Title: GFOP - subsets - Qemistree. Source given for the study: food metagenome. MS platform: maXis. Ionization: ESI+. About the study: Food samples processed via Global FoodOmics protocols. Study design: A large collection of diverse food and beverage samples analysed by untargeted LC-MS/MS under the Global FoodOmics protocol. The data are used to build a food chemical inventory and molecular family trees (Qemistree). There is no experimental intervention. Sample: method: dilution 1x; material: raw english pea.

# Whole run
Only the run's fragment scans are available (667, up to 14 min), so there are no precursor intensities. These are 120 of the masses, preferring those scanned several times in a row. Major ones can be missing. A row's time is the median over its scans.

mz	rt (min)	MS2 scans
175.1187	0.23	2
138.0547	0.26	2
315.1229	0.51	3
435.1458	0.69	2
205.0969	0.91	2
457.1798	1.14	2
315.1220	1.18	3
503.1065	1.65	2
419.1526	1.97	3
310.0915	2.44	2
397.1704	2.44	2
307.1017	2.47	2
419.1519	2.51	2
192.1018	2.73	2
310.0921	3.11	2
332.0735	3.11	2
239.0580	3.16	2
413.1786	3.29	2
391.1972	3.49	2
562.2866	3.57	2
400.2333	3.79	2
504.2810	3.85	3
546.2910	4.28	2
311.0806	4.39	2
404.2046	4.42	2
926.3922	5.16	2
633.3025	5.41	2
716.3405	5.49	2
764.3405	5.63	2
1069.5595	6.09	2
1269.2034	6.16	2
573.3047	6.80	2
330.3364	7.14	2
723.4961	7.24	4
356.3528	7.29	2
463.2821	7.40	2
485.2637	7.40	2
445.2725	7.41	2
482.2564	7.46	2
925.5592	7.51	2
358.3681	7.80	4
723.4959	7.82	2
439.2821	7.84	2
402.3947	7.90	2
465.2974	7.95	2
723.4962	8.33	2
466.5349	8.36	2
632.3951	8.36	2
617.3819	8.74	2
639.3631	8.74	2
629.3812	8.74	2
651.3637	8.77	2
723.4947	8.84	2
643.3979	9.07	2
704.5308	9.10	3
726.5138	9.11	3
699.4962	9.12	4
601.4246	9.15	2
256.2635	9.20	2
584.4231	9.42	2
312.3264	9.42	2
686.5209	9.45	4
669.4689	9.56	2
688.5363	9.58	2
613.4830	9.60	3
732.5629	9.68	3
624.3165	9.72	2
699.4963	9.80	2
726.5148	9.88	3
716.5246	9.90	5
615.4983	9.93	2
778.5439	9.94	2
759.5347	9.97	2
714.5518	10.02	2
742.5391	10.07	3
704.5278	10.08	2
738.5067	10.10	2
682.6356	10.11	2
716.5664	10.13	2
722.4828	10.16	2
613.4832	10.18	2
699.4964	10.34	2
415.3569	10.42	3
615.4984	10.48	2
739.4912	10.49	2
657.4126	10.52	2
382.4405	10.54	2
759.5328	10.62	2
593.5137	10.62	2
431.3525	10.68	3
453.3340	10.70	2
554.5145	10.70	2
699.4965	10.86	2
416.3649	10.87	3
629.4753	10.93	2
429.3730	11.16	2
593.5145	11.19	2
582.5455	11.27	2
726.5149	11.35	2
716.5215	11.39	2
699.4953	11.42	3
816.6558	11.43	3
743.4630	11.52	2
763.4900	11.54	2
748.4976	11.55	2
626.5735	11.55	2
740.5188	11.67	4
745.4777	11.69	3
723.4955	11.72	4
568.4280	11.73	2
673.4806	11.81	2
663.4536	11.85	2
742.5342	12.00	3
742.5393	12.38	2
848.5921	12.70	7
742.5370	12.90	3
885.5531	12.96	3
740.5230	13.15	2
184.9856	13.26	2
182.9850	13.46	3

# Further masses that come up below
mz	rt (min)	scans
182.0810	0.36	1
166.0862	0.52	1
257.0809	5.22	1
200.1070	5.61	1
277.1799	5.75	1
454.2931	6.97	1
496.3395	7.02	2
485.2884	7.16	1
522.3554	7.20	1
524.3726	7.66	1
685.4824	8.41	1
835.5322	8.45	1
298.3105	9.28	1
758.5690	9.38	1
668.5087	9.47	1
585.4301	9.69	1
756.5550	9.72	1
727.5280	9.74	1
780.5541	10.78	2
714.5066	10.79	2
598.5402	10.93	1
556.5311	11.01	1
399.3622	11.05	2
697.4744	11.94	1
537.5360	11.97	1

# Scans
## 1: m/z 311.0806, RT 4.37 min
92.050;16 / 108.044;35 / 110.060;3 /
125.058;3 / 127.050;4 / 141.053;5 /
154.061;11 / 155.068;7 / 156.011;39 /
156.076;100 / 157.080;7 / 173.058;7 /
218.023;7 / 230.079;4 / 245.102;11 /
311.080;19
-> [M+H]+ of C12H14N4O4S, probably Sulfadimethoxine, COc1cc(NS(=O)(=O)c2ccc(N)cc2)nc(OC)n1.
Possible structures for C12H14N4O4S [M+H]+ (probability):
  Sulfadimethoxine, COc1cc(NS(=O)(=O)c2ccc(N)cc2)nc(OC)n1 0.79
  sulphamoprine, COc1cc(OC)nc(NS(=O)(=O)c2ccc(N)cc2)n1 0.09
  Sulfadoxine, COc1ncnc(NS(=O)(=O)c2ccc(N)cc2)c1OC 0.05
  something else 0.07
Annotated peaks:
  92.050 C6H6N+ (*c1ccc(N)cc1)
  108.044 C6H6NO+
  154.061 C6H8N3O2+ (*Nc1cc(OC)nc(OC)n1)
  156.011 C6H6NO2S+ (*S(=O)(=O)c1ccc(N)cc1)
  156.076 C6H10N3O2+ (*Nc1cc(OC)nc(OC)n1)
  218.023 C6H8N3O4S+ (*S(=O)(=O)Nc1cc(OC)nc(OC)n1)
  311.080 C12H15N4O4S+ precursor

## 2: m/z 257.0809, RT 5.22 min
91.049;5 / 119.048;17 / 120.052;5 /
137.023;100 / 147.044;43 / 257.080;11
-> Likely isoliquiritigenin, O=C(C=Cc1ccc(O)cc1)c1ccc(O)cc1O or a close isomer (C15H12O4, [M+H]+).
Possible structures for C15H12O4 [M+H]+ (probability):
  isoliquiritigenin, O=C(C=Cc1ccc(O)cc1)c1ccc(O)cc1O 0.42
  Liquiritigenin, O=C1CC(c2ccc(O)cc2)Oc2cc(O)ccc21 0.12
  something else 0.46
Annotated peaks:
  137.023 C7H5O3+
  147.044 C9H7O2+
  257.080 C15H13O4+ precursor

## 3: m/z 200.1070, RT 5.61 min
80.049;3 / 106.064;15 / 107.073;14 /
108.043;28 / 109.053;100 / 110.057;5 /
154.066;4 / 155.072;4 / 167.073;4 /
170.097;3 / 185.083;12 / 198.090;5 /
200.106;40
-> [M+H]+ of C13H13NO; a weak lead is 3-(4-methylanilino)phenol, Cc1ccc(Nc2cccc(O)c2)cc1 or something close to it. Class: Benzene and substituted derivatives.
Annotated peaks:
  106.064 C7H8N+
  107.073 C7H9N+•
  109.053 C6H7NO+•
  185.083 C12H11NO+•
  200.106 C13H14NO+ precursor

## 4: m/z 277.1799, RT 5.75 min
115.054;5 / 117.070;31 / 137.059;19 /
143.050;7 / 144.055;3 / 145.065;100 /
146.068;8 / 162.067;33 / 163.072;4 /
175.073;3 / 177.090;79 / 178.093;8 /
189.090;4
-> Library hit: 6-Gingerol; C17H26O4; [M+H-H2O]+; C(C)CCCC(O)CC(=O)CCc1ccc(O)c(OC)c1.
Annotated peaks:
  115.054 C9H7+
  117.070 C9H9+
  137.059 C8H9O2+
  143.050 C10H7O+
  145.065 C10H9O+
  162.067 C10H10O2+•
  177.090 C11H13O2+

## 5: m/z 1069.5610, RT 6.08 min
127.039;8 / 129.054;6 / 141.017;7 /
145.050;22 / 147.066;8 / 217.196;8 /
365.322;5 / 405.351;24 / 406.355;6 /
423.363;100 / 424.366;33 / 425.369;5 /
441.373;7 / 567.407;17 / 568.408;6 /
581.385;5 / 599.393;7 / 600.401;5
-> Likely Soyasaponin bg, CC1=C(O)C(=O)CC(OC2CC(C)(C)CC3C4=CCC5C6(C)CCC(OC7OC(C(=O)O)C(O)C(O)C7OC7OC(CO)C(O)C(O)C7OC7OC(C)C(O)C(O)C7O)C(C)(CO)C6CCC5(C)C4(C)CCC23C)O1 or a close isomer (C54H84O21, [M+H]+).
Annotated peaks:
  127.039 C6H7O3+
  129.054 C6H9O3+
  145.050 C6H9O4+
  147.066 C6H11O4+
  217.196 C16H25+
  405.351 C30H45+
  423.363 C30H47O+
  441.373 C30H49O2+
  599.393 C36H55O7+

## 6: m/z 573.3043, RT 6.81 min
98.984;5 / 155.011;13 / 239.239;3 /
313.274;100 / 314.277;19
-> Likely the lipid LPI 16:0 (C25H49O12P, [M+H]+).
Annotated peaks:
  98.984 H4O4P+
  155.011 C3H8O5P+
  313.274 C19H37O3+

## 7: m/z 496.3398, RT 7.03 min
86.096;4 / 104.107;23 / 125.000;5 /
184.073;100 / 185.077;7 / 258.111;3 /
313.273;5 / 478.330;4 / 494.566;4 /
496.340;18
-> lysophosphatidylcholine; LPC 16:0; C24H50NO7P; [M+H]+. Branching and the place of the chain on the backbone are not determined.
Annotated peaks:
  86.096 C5H12N+
  104.107 C5H14NO+
  125.000 C2H6O4P+
  184.073 C5H15NO4P+
  313.273 C19H37O3+
  496.340 C24H51NO7P+ precursor

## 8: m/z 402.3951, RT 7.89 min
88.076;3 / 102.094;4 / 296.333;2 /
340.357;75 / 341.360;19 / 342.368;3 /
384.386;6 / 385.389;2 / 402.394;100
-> [M+H]+ of C24H51NO3; a weak lead is 2-[2-(2-hydroxyethoxy)ethyl-octadecylamino]ethanol, CCCCCCCCCCCCCCCCCCN(CCO)CCOCCO or something close to it.
Annotated peaks:
  340.357 C22H46NO+
  402.394 C24H52NO3+ precursor

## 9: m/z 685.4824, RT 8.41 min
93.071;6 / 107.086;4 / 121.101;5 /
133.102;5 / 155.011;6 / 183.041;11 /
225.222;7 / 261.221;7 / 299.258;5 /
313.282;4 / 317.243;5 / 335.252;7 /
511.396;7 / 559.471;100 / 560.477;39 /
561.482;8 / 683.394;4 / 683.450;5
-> [M+H]+ of C38H69O8P; a weak lead is CCC=CCC=CCC=CCCCCCCCC(=O)OC(COC(=O)CCCCCCCCCCCCCC)COP(=O)(O)OCC or something close to it.
Annotated peaks:
  93.071 C7H9+
  107.086 C8H11+
  121.101 C9H13+
  155.011 C3H8O5P+
  225.222 C15H29O+
  261.221 C18H29O+
  299.258 C18H35O3+
  559.471 C36H63O4+

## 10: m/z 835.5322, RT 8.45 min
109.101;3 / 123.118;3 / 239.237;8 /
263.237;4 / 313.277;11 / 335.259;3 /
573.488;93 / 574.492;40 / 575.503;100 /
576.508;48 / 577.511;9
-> Tentatively the lipid PI 34:2 (C43H79O13P, [M+H]+).
Annotated peaks:
  239.237 C16H31O+
  263.237 C18H31O+
  573.488 C37H65O4+
  575.503 C37H67O4+

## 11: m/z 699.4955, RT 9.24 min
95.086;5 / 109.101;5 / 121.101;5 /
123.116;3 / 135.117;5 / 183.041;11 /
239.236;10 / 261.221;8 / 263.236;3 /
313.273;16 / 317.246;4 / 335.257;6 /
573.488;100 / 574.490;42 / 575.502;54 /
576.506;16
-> [M+H]+ of C39H71O8P; a weak lead is CCC=CCC=CCC=CCCCCCCCC(=O)OC(COC(=O)CCCCCCCCCCCCCCC)COP(=O)(O)OCC or something close to it.
Annotated peaks:
  95.086 C7H11+
  109.101 C8H13+
  121.101 C9H13+
  135.117 C10H15+
  183.041 C5H12O5P+
  239.236 C16H31O+
  261.221 C18H29O+
  313.273 C19H37O3+
  317.246 C21H33O2+
  335.257 C21H35O3+
  573.488 C37H65O4+
  575.502 C37H67O4+

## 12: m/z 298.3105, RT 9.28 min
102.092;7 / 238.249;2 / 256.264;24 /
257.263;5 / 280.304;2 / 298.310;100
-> [M+H]+ of C19H39NO; a weak lead is N-ethylheptadecanamide, CCCCCCCCCCCCCCCCC(=O)NCC or something close to it. Class: Fatty Acyls.
Annotated peaks:
  102.092 C5H12NO+
  256.264 C16H34NO+
  298.310 C19H40NO+ precursor

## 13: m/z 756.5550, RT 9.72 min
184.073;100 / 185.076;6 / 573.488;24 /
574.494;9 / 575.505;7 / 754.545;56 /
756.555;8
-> Lipid: PC 34:3 (C42H78NO8P, [M+H]+).
Annotated peaks:
  184.073 C5H15NO4P+
  573.488 C37H65O4+
  575.505 C37H67O4+
  756.555 C42H79NO8P+ precursor

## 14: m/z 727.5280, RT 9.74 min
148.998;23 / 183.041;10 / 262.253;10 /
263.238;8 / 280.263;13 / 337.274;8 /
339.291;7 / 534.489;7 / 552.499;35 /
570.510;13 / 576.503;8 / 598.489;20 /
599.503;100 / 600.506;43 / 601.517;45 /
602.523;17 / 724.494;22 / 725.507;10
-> [M+H]+ of C41H75O8P; a weak lead is CCCCCC=CCC=CCCCCCCCC(=O)OC(COC(=O)CCCCCCCC=CCCCCCCCC)COP(=O)(O)OCC or something close to it.

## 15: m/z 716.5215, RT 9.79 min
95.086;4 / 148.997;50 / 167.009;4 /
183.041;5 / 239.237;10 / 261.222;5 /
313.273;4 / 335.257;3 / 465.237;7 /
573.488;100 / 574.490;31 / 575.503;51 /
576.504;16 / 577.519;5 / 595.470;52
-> PE 34:2, C39H74NO8P, [M+H]+; phosphatidylethanolamine by its class-specific fragments.
Annotated peaks:
  239.237 C16H31O+
  261.222 C18H29O+
  313.273 C19H37O3+
  573.488 C37H65O4+
  575.503 C37H67O4+
  577.519 C37H69O4+
  595.470 C32H68O7P+

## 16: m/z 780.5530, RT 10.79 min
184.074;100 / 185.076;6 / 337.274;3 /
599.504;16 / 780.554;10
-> Fragments are those of a phosphatidylcholine. Mass fits PC 36:5, C44H78NO8P, as [M+H]+.
Annotated peaks:
  184.074 C5H15NO4P+
  599.504 C39H67O4+
  780.554 C44H79NO8P+ precursor

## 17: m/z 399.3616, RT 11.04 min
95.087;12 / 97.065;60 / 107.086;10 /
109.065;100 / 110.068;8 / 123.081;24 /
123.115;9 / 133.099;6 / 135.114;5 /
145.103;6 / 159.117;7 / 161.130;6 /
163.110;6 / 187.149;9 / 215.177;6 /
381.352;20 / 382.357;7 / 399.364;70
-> Tentatively campest-4-en-3-one, CC(C)C(C)CCC(C)C1CCC2C3CCC4=CC(=O)CCC4(C)C3CCC12C (C28H46O, [M+H]+). Class: Steroids and steroid derivatives.
Possible structures for C28H46O [M+H]+ (probability):
  campest-4-en-3-one, CC(C)C(C)CCC(C)C1CCC2C3CCC4=CC(=O)CCC4(C)C3CCC12C 0.66
  CCC(C)CCCC(C)C1CCC2C3CCC4=CC(=O)CCC4(C)C3CCC12C 0.03
  something else 0.31
Annotated peaks:
  97.065 C6H9O+
  107.086 C8H11+
  109.065 C7H9O+
  123.081 C8H11O+
  159.117 C12H15+
  187.149 C14H19+
  381.352 C28H45+
  399.364 C28H47O+ precursor

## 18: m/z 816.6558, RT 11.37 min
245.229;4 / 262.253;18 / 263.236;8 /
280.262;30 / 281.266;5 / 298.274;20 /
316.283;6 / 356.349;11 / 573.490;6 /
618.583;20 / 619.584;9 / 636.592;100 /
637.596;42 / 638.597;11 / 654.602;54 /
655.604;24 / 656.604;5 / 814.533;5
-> Tentatively the lipid HexCer 40:1;O4 (C46H89NO10, [M+H]+).
Annotated peaks:
  262.253 C18H32N+
  298.274 C18H36NO2+
  618.583 C40H76NO3+
  636.592 C40H78NO4+
  654.602 C40H80NO5+

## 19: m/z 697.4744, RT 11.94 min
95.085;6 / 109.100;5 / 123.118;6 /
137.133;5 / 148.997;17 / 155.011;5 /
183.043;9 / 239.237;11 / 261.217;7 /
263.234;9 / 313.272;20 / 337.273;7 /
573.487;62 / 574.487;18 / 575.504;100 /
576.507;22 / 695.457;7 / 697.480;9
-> Likely CCCCCCC=CCCCCCCCC(=O)OC(COC(=O)CCCCCCCCCCCCCCC)COP(=O)(O)OCC or a close isomer (C37H71O8P, [M+Na]+). A better scan would help confirm this.
Possible structures for C37H71O8P [M+Na]+ (probability):
  CCCCCCC=CCCCCCCCC(=O)OC(COC(=O)CCCCCCCCCCCCCCC)COP(=O)(O)OCC 0.35
  CCCCCCCCC=CCCCCCCCC(=O)OC(COC(=O)CCCCCCCCCCCCC)COP(=O)(O)OCC 0.04
  CCCCC=CCCCCCCCC(=O)OC(COC(=O)CCCCCCCCCCCCCCCCC)COP(=O)(O)OCC 0.04
  CCCCCC=CCCCCCCCC(=O)OC(COC(=O)CCCCCCCCCCCCCCCC)COP(=O)(O)OCC 0.03
  something else 0.54
Annotated peaks:
  95.085 C7H11+
  137.133 C10H17+
  148.997 C2H7NaO4P+
  239.237 C16H31O+
  263.234 C16H32NaO+
  313.272 C19H37O3+
  337.273 C21H37O3+
  573.487 C35H66NaO4+
  575.504 C35H68NaO4+
  697.480 C37H71NaO8P+ precursor

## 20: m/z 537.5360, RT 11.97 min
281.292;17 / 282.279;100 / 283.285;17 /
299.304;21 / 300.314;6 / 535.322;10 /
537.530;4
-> [M+H]+ of C34H68N2O2; a weak lead is N-[2-(hexadecanoylamino)ethyl]hexadecanamide, CCCCCCCCCCCCCCCC(=O)NCCNC(=O)CCCCCCCCCCCCCCC or something close to it.
Annotated peaks:
  282.279 C18H36NO+
  537.530 C34H69N2O2+ precursor

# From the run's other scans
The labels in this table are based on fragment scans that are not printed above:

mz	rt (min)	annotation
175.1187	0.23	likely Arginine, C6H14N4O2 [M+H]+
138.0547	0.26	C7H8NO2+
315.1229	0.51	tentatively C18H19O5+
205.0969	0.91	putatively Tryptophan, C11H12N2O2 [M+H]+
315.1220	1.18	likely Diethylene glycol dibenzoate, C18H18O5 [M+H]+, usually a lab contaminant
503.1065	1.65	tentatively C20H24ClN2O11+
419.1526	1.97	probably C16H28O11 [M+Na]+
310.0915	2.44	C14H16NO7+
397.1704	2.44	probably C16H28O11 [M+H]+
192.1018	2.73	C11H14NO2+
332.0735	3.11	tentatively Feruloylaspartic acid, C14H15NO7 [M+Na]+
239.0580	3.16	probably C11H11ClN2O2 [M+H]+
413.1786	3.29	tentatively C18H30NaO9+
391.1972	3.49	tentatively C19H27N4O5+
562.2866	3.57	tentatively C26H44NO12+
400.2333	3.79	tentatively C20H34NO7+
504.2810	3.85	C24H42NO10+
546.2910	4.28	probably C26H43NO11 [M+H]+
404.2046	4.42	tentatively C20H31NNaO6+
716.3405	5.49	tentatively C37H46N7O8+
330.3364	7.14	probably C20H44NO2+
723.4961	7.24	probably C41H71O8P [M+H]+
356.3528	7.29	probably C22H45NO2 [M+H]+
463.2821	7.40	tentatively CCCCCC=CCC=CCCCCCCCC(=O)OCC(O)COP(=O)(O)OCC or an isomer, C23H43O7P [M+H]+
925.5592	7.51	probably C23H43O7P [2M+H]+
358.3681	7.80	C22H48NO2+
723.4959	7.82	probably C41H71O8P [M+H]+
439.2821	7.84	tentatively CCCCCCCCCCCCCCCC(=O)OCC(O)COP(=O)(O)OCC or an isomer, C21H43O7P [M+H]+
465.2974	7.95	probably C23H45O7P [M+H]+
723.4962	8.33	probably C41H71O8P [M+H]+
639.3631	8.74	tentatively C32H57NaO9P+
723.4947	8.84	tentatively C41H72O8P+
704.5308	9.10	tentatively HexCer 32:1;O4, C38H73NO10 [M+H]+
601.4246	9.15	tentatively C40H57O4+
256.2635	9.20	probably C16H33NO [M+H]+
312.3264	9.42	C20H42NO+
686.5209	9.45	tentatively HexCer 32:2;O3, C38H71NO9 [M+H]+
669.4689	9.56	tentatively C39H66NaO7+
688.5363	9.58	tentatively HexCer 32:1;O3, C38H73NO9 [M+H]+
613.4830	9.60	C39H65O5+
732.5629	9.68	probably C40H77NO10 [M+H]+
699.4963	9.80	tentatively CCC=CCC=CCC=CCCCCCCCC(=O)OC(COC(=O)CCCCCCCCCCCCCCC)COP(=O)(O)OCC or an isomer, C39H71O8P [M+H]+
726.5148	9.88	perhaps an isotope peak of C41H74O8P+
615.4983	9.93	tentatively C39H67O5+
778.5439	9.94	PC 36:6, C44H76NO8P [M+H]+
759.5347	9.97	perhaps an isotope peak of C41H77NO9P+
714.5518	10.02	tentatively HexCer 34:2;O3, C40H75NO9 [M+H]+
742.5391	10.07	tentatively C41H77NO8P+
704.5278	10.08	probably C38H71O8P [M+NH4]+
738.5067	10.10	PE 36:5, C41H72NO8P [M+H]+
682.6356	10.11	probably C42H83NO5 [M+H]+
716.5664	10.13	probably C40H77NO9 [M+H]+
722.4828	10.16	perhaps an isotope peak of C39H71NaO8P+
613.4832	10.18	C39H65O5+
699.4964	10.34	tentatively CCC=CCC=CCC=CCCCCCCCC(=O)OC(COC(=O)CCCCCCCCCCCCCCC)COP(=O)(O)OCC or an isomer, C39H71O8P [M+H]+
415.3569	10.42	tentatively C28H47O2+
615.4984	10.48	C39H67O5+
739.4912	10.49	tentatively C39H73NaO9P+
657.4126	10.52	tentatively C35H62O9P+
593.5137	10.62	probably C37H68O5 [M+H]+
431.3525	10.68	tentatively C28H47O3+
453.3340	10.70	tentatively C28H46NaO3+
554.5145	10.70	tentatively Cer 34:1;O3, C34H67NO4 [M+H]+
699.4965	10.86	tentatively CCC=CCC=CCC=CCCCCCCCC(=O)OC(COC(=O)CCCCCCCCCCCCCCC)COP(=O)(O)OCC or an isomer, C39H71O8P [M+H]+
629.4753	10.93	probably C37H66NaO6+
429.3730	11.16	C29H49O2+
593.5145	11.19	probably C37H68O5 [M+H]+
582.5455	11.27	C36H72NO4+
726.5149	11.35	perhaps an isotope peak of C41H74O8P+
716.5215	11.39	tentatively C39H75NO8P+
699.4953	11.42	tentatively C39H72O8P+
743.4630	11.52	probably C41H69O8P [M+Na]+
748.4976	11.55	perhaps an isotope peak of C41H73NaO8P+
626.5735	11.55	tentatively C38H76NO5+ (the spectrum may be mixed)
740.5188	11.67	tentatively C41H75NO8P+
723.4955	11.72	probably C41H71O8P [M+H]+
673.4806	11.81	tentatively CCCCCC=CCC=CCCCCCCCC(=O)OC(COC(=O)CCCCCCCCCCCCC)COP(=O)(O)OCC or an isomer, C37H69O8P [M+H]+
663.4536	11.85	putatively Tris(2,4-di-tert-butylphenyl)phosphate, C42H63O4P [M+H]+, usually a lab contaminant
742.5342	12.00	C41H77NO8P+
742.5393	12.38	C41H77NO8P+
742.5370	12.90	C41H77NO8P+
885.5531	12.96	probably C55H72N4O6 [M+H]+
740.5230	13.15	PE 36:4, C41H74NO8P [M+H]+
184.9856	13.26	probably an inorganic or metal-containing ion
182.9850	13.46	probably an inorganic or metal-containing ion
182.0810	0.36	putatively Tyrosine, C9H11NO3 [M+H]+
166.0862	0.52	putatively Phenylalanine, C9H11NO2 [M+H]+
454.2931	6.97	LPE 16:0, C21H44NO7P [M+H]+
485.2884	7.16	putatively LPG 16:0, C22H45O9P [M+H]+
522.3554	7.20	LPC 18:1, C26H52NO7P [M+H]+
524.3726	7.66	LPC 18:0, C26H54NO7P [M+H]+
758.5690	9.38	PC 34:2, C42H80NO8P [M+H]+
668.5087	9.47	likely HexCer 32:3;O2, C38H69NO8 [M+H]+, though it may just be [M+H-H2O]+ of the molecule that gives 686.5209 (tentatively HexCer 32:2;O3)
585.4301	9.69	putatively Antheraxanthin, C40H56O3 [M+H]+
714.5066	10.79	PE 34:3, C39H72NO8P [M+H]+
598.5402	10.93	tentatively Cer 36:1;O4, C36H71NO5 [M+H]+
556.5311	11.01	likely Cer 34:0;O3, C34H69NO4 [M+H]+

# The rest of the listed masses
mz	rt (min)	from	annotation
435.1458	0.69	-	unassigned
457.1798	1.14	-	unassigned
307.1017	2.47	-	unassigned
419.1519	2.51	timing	probably [M+Na]+ of the molecule that gives 397.1704 (C16H28O11)
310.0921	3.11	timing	probably [M+H]+ of the molecule that gives 332.0735 (tentatively Feruloylaspartic acid)
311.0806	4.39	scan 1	likely Sulfadimethoxine, C12H14N4O4S [M+H]+, often an added standard
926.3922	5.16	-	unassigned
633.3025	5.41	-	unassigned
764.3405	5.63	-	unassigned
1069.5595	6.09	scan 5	likely Soyasaponin bg or an isomer, C54H84O21 [M+H]+
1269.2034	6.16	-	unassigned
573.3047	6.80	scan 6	likely LPI 16:0, C25H49O12P [M+H]+
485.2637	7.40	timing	probably [M+Na]+ of the molecule that gives 463.2821 (tentatively CCCCCC=CCC=CCCCCCCCC(=O)OCC(O)COP(=O)(O)OCC or an isomer)
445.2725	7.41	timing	probably [M+H-H2O]+ of the molecule that gives 463.2821 (tentatively CCCCCC=CCC=CCCCCCCCC(=O)OCC(O)COP(=O)(O)OCC or an isomer)
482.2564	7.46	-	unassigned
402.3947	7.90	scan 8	tentatively 2-[2-(2-hydroxyethoxy)ethyl-octadecylamino]ethanol or an isomer, C24H51NO3 [M+H]+, usually a lab contaminant
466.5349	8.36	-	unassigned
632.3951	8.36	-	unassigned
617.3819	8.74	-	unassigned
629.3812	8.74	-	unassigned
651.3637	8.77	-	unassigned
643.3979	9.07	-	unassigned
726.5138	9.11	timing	probably [M+Na]+ of the molecule that gives 704.5308 (tentatively HexCer 32:1;O4)
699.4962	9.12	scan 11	tentatively CCC=CCC=CCC=CCCCCCCCC(=O)OC(COC(=O)CCCCCCCCCCCCCCC)COP(=O)(O)OCC or an isomer, C39H71O8P [M+H]+
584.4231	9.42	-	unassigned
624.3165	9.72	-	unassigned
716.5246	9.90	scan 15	PE 34:2, C39H74NO8P [M+H]+
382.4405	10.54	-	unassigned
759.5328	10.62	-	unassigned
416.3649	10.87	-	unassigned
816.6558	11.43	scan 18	tentatively HexCer 40:1;O4, C46H89NO10 [M+H]+
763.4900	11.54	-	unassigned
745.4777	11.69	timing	probably [M+Na]+ of the molecule that gives 723.4955 (C41H71O8P)
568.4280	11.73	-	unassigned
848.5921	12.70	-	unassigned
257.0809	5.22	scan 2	likely isoliquiritigenin or an isomer, C15H12O4 [M+H]+
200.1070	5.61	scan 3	tentatively 3-(4-methylanilino)phenol or an isomer, C13H13NO [M+H]+
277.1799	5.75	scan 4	putatively 6-Gingerol, C17H26O4 [M+H-H2O]+
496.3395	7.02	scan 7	LPC 16:0, C24H50NO7P [M+H]+
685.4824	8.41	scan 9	tentatively CCC=CCC=CCC=CCCCCCCCC(=O)OC(COC(=O)CCCCCCCCCCCCCC)COP(=O)(O)OCC or an isomer, C38H69O8P [M+H]+
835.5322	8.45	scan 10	tentatively PI 34:2, C43H79O13P [M+H]+
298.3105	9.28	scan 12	tentatively N-ethylheptadecanamide or an isomer, C19H39NO [M+H]+, usually a lab contaminant
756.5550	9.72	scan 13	PC 34:3, C42H78NO8P [M+H]+
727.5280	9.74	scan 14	tentatively CCCCCC=CCC=CCCCCCCCC(=O)OC(COC(=O)CCCCCCCC=CCCCCCCCC)COP(=O)(O)OCC or an isomer, C41H75O8P [M+H]+
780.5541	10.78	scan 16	PC 36:5, C44H78NO8P [M+H]+
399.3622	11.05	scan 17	tentatively campest-4-en-3-one, C28H46O [M+H]+
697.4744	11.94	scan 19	likely CCCCCCC=CCCCCCCCC(=O)OC(COC(=O)CCCCCCCCCCCCCCC)COP(=O)(O)OCC or an isomer, C37H71O8P [M+Na]+
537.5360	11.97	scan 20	tentatively N-[2-(hexadecanoylamino)ethyl]hexadecanamide or an isomer, C34H68N2O2 [M+H]+, usually a lab contaminant

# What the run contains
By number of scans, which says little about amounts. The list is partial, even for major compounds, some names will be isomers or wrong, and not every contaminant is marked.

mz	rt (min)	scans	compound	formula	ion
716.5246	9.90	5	PE 34:2	C39H74NO8P	[M+H]+
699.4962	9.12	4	tentatively CCC=CCC=CCC=CCCCCCCCC(=O)OC(COC(=O)CCCCCCCCCCCCCCC)COP(=O)(O)OCC or an isomer	C39H71O8P	[M+H]+
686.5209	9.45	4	tentatively HexCer 32:2;O3	C38H71NO9	[M+H]+
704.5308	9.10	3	tentatively HexCer 32:1;O4	C38H73NO10	[M+H]+
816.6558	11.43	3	tentatively HexCer 40:1;O4	C46H89NO10	[M+H]+
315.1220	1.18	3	likely Diethylene glycol dibenzoate, usually a lab contaminant	C18H18O5	[M+H]+
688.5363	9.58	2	tentatively HexCer 32:1;O3	C38H73NO9	[M+H]+
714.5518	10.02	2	tentatively HexCer 34:2;O3	C40H75NO9	[M+H]+
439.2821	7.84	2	tentatively CCCCCCCCCCCCCCCC(=O)OCC(O)COP(=O)(O)OCC or an isomer	C21H43O7P	[M+H]+
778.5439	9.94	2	PC 36:6	C44H76NO8P	[M+H]+
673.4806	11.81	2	tentatively CCCCCC=CCC=CCCCCCCCC(=O)OC(COC(=O)CCCCCCCCCCCCC)COP(=O)(O)OCC or an isomer	C37H69O8P	[M+H]+
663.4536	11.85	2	putatively Tris(2,4-di-tert-butylphenyl)phosphate, usually a lab contaminant	C42H63O4P	[M+H]+
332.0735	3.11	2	tentatively Feruloylaspartic acid	C14H15NO7	[M+Na]+
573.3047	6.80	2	likely LPI 16:0	C25H49O12P	[M+H]+
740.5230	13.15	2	PE 36:4	C41H74NO8P	[M+H]+
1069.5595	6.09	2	likely Soyasaponin bg or an isomer	C54H84O21	[M+H]+
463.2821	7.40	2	tentatively CCCCCC=CCC=CCCCCCCCC(=O)OCC(O)COP(=O)(O)OCC or an isomer	C23H43O7P	[M+H]+
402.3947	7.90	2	tentatively 2-[2-(2-hydroxyethoxy)ethyl-octadecylamino]ethanol or an isomer, usually a lab contaminant	C24H51NO3	[M+H]+
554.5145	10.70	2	tentatively Cer 34:1;O3	C34H67NO4	[M+H]+
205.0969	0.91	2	putatively Tryptophan	C11H12N2O2	[M+H]+
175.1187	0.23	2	likely Arginine	C6H14N4O2	[M+H]+
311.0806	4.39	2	likely Sulfadimethoxine, often an added standard	C12H14N4O4S	[M+H]+
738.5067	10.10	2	PE 36:5	C41H72NO8P	[M+H]+
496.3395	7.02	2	LPC 16:0	C24H50NO7P	[M+H]+
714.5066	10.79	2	PE 34:3	C39H72NO8P	[M+H]+
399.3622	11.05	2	tentatively campest-4-en-3-one	C28H46O	[M+H]+
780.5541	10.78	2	PC 36:5	C44H78NO8P	[M+H]+
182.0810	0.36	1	putatively Tyrosine	C9H11NO3	[M+H]+
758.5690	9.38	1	PC 34:2	C42H80NO8P	[M+H]+
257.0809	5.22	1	likely isoliquiritigenin or an isomer	C15H12O4	[M+H]+
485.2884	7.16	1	putatively LPG 16:0	C22H45O9P	[M+H]+
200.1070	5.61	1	tentatively 3-(4-methylanilino)phenol or an isomer	C13H13NO	[M+H]+
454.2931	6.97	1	LPE 16:0	C21H44NO7P	[M+H]+
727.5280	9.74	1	tentatively CCCCCC=CCC=CCCCCCCCC(=O)OC(COC(=O)CCCCCCCC=CCCCCCCCC)COP(=O)(O)OCC or an isomer	C41H75O8P	[M+H]+
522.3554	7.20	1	LPC 18:1	C26H52NO7P	[M+H]+
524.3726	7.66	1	LPC 18:0	C26H54NO7P	[M+H]+
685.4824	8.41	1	tentatively CCC=CCC=CCC=CCCCCCCCC(=O)OC(COC(=O)CCCCCCCCCCCCCC)COP(=O)(O)OCC or an isomer	C38H69O8P	[M+H]+
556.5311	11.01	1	likely Cer 34:0;O3	C34H69NO4	[M+H]+
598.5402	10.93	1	tentatively Cer 36:1;O4	C36H71NO5	[M+H]+
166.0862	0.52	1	putatively Phenylalanine	C9H11NO2	[M+H]+
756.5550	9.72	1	PC 34:3	C42H78NO8P	[M+H]+
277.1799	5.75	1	putatively 6-Gingerol	C17H26O4	[M+H-H2O]+
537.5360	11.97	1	tentatively N-[2-(hexadecanoylamino)ethyl]hexadecanamide or an isomer, usually a lab contaminant	C34H68N2O2	[M+H]+
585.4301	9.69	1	putatively Antheraxanthin	C40H56O3	[M+H]+
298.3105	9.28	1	tentatively N-ethylheptadecanamide or an isomer, usually a lab contaminant	C19H39NO	[M+H]+
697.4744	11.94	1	likely CCCCCCC=CCCCCCCCC(=O)OC(COC(=O)CCCCCCCCCCCCCCC)COP(=O)(O)OCC or an isomer	C37H71O8P	[M+Na]+
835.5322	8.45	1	tentatively PI 34:2	C43H79O13P	[M+H]+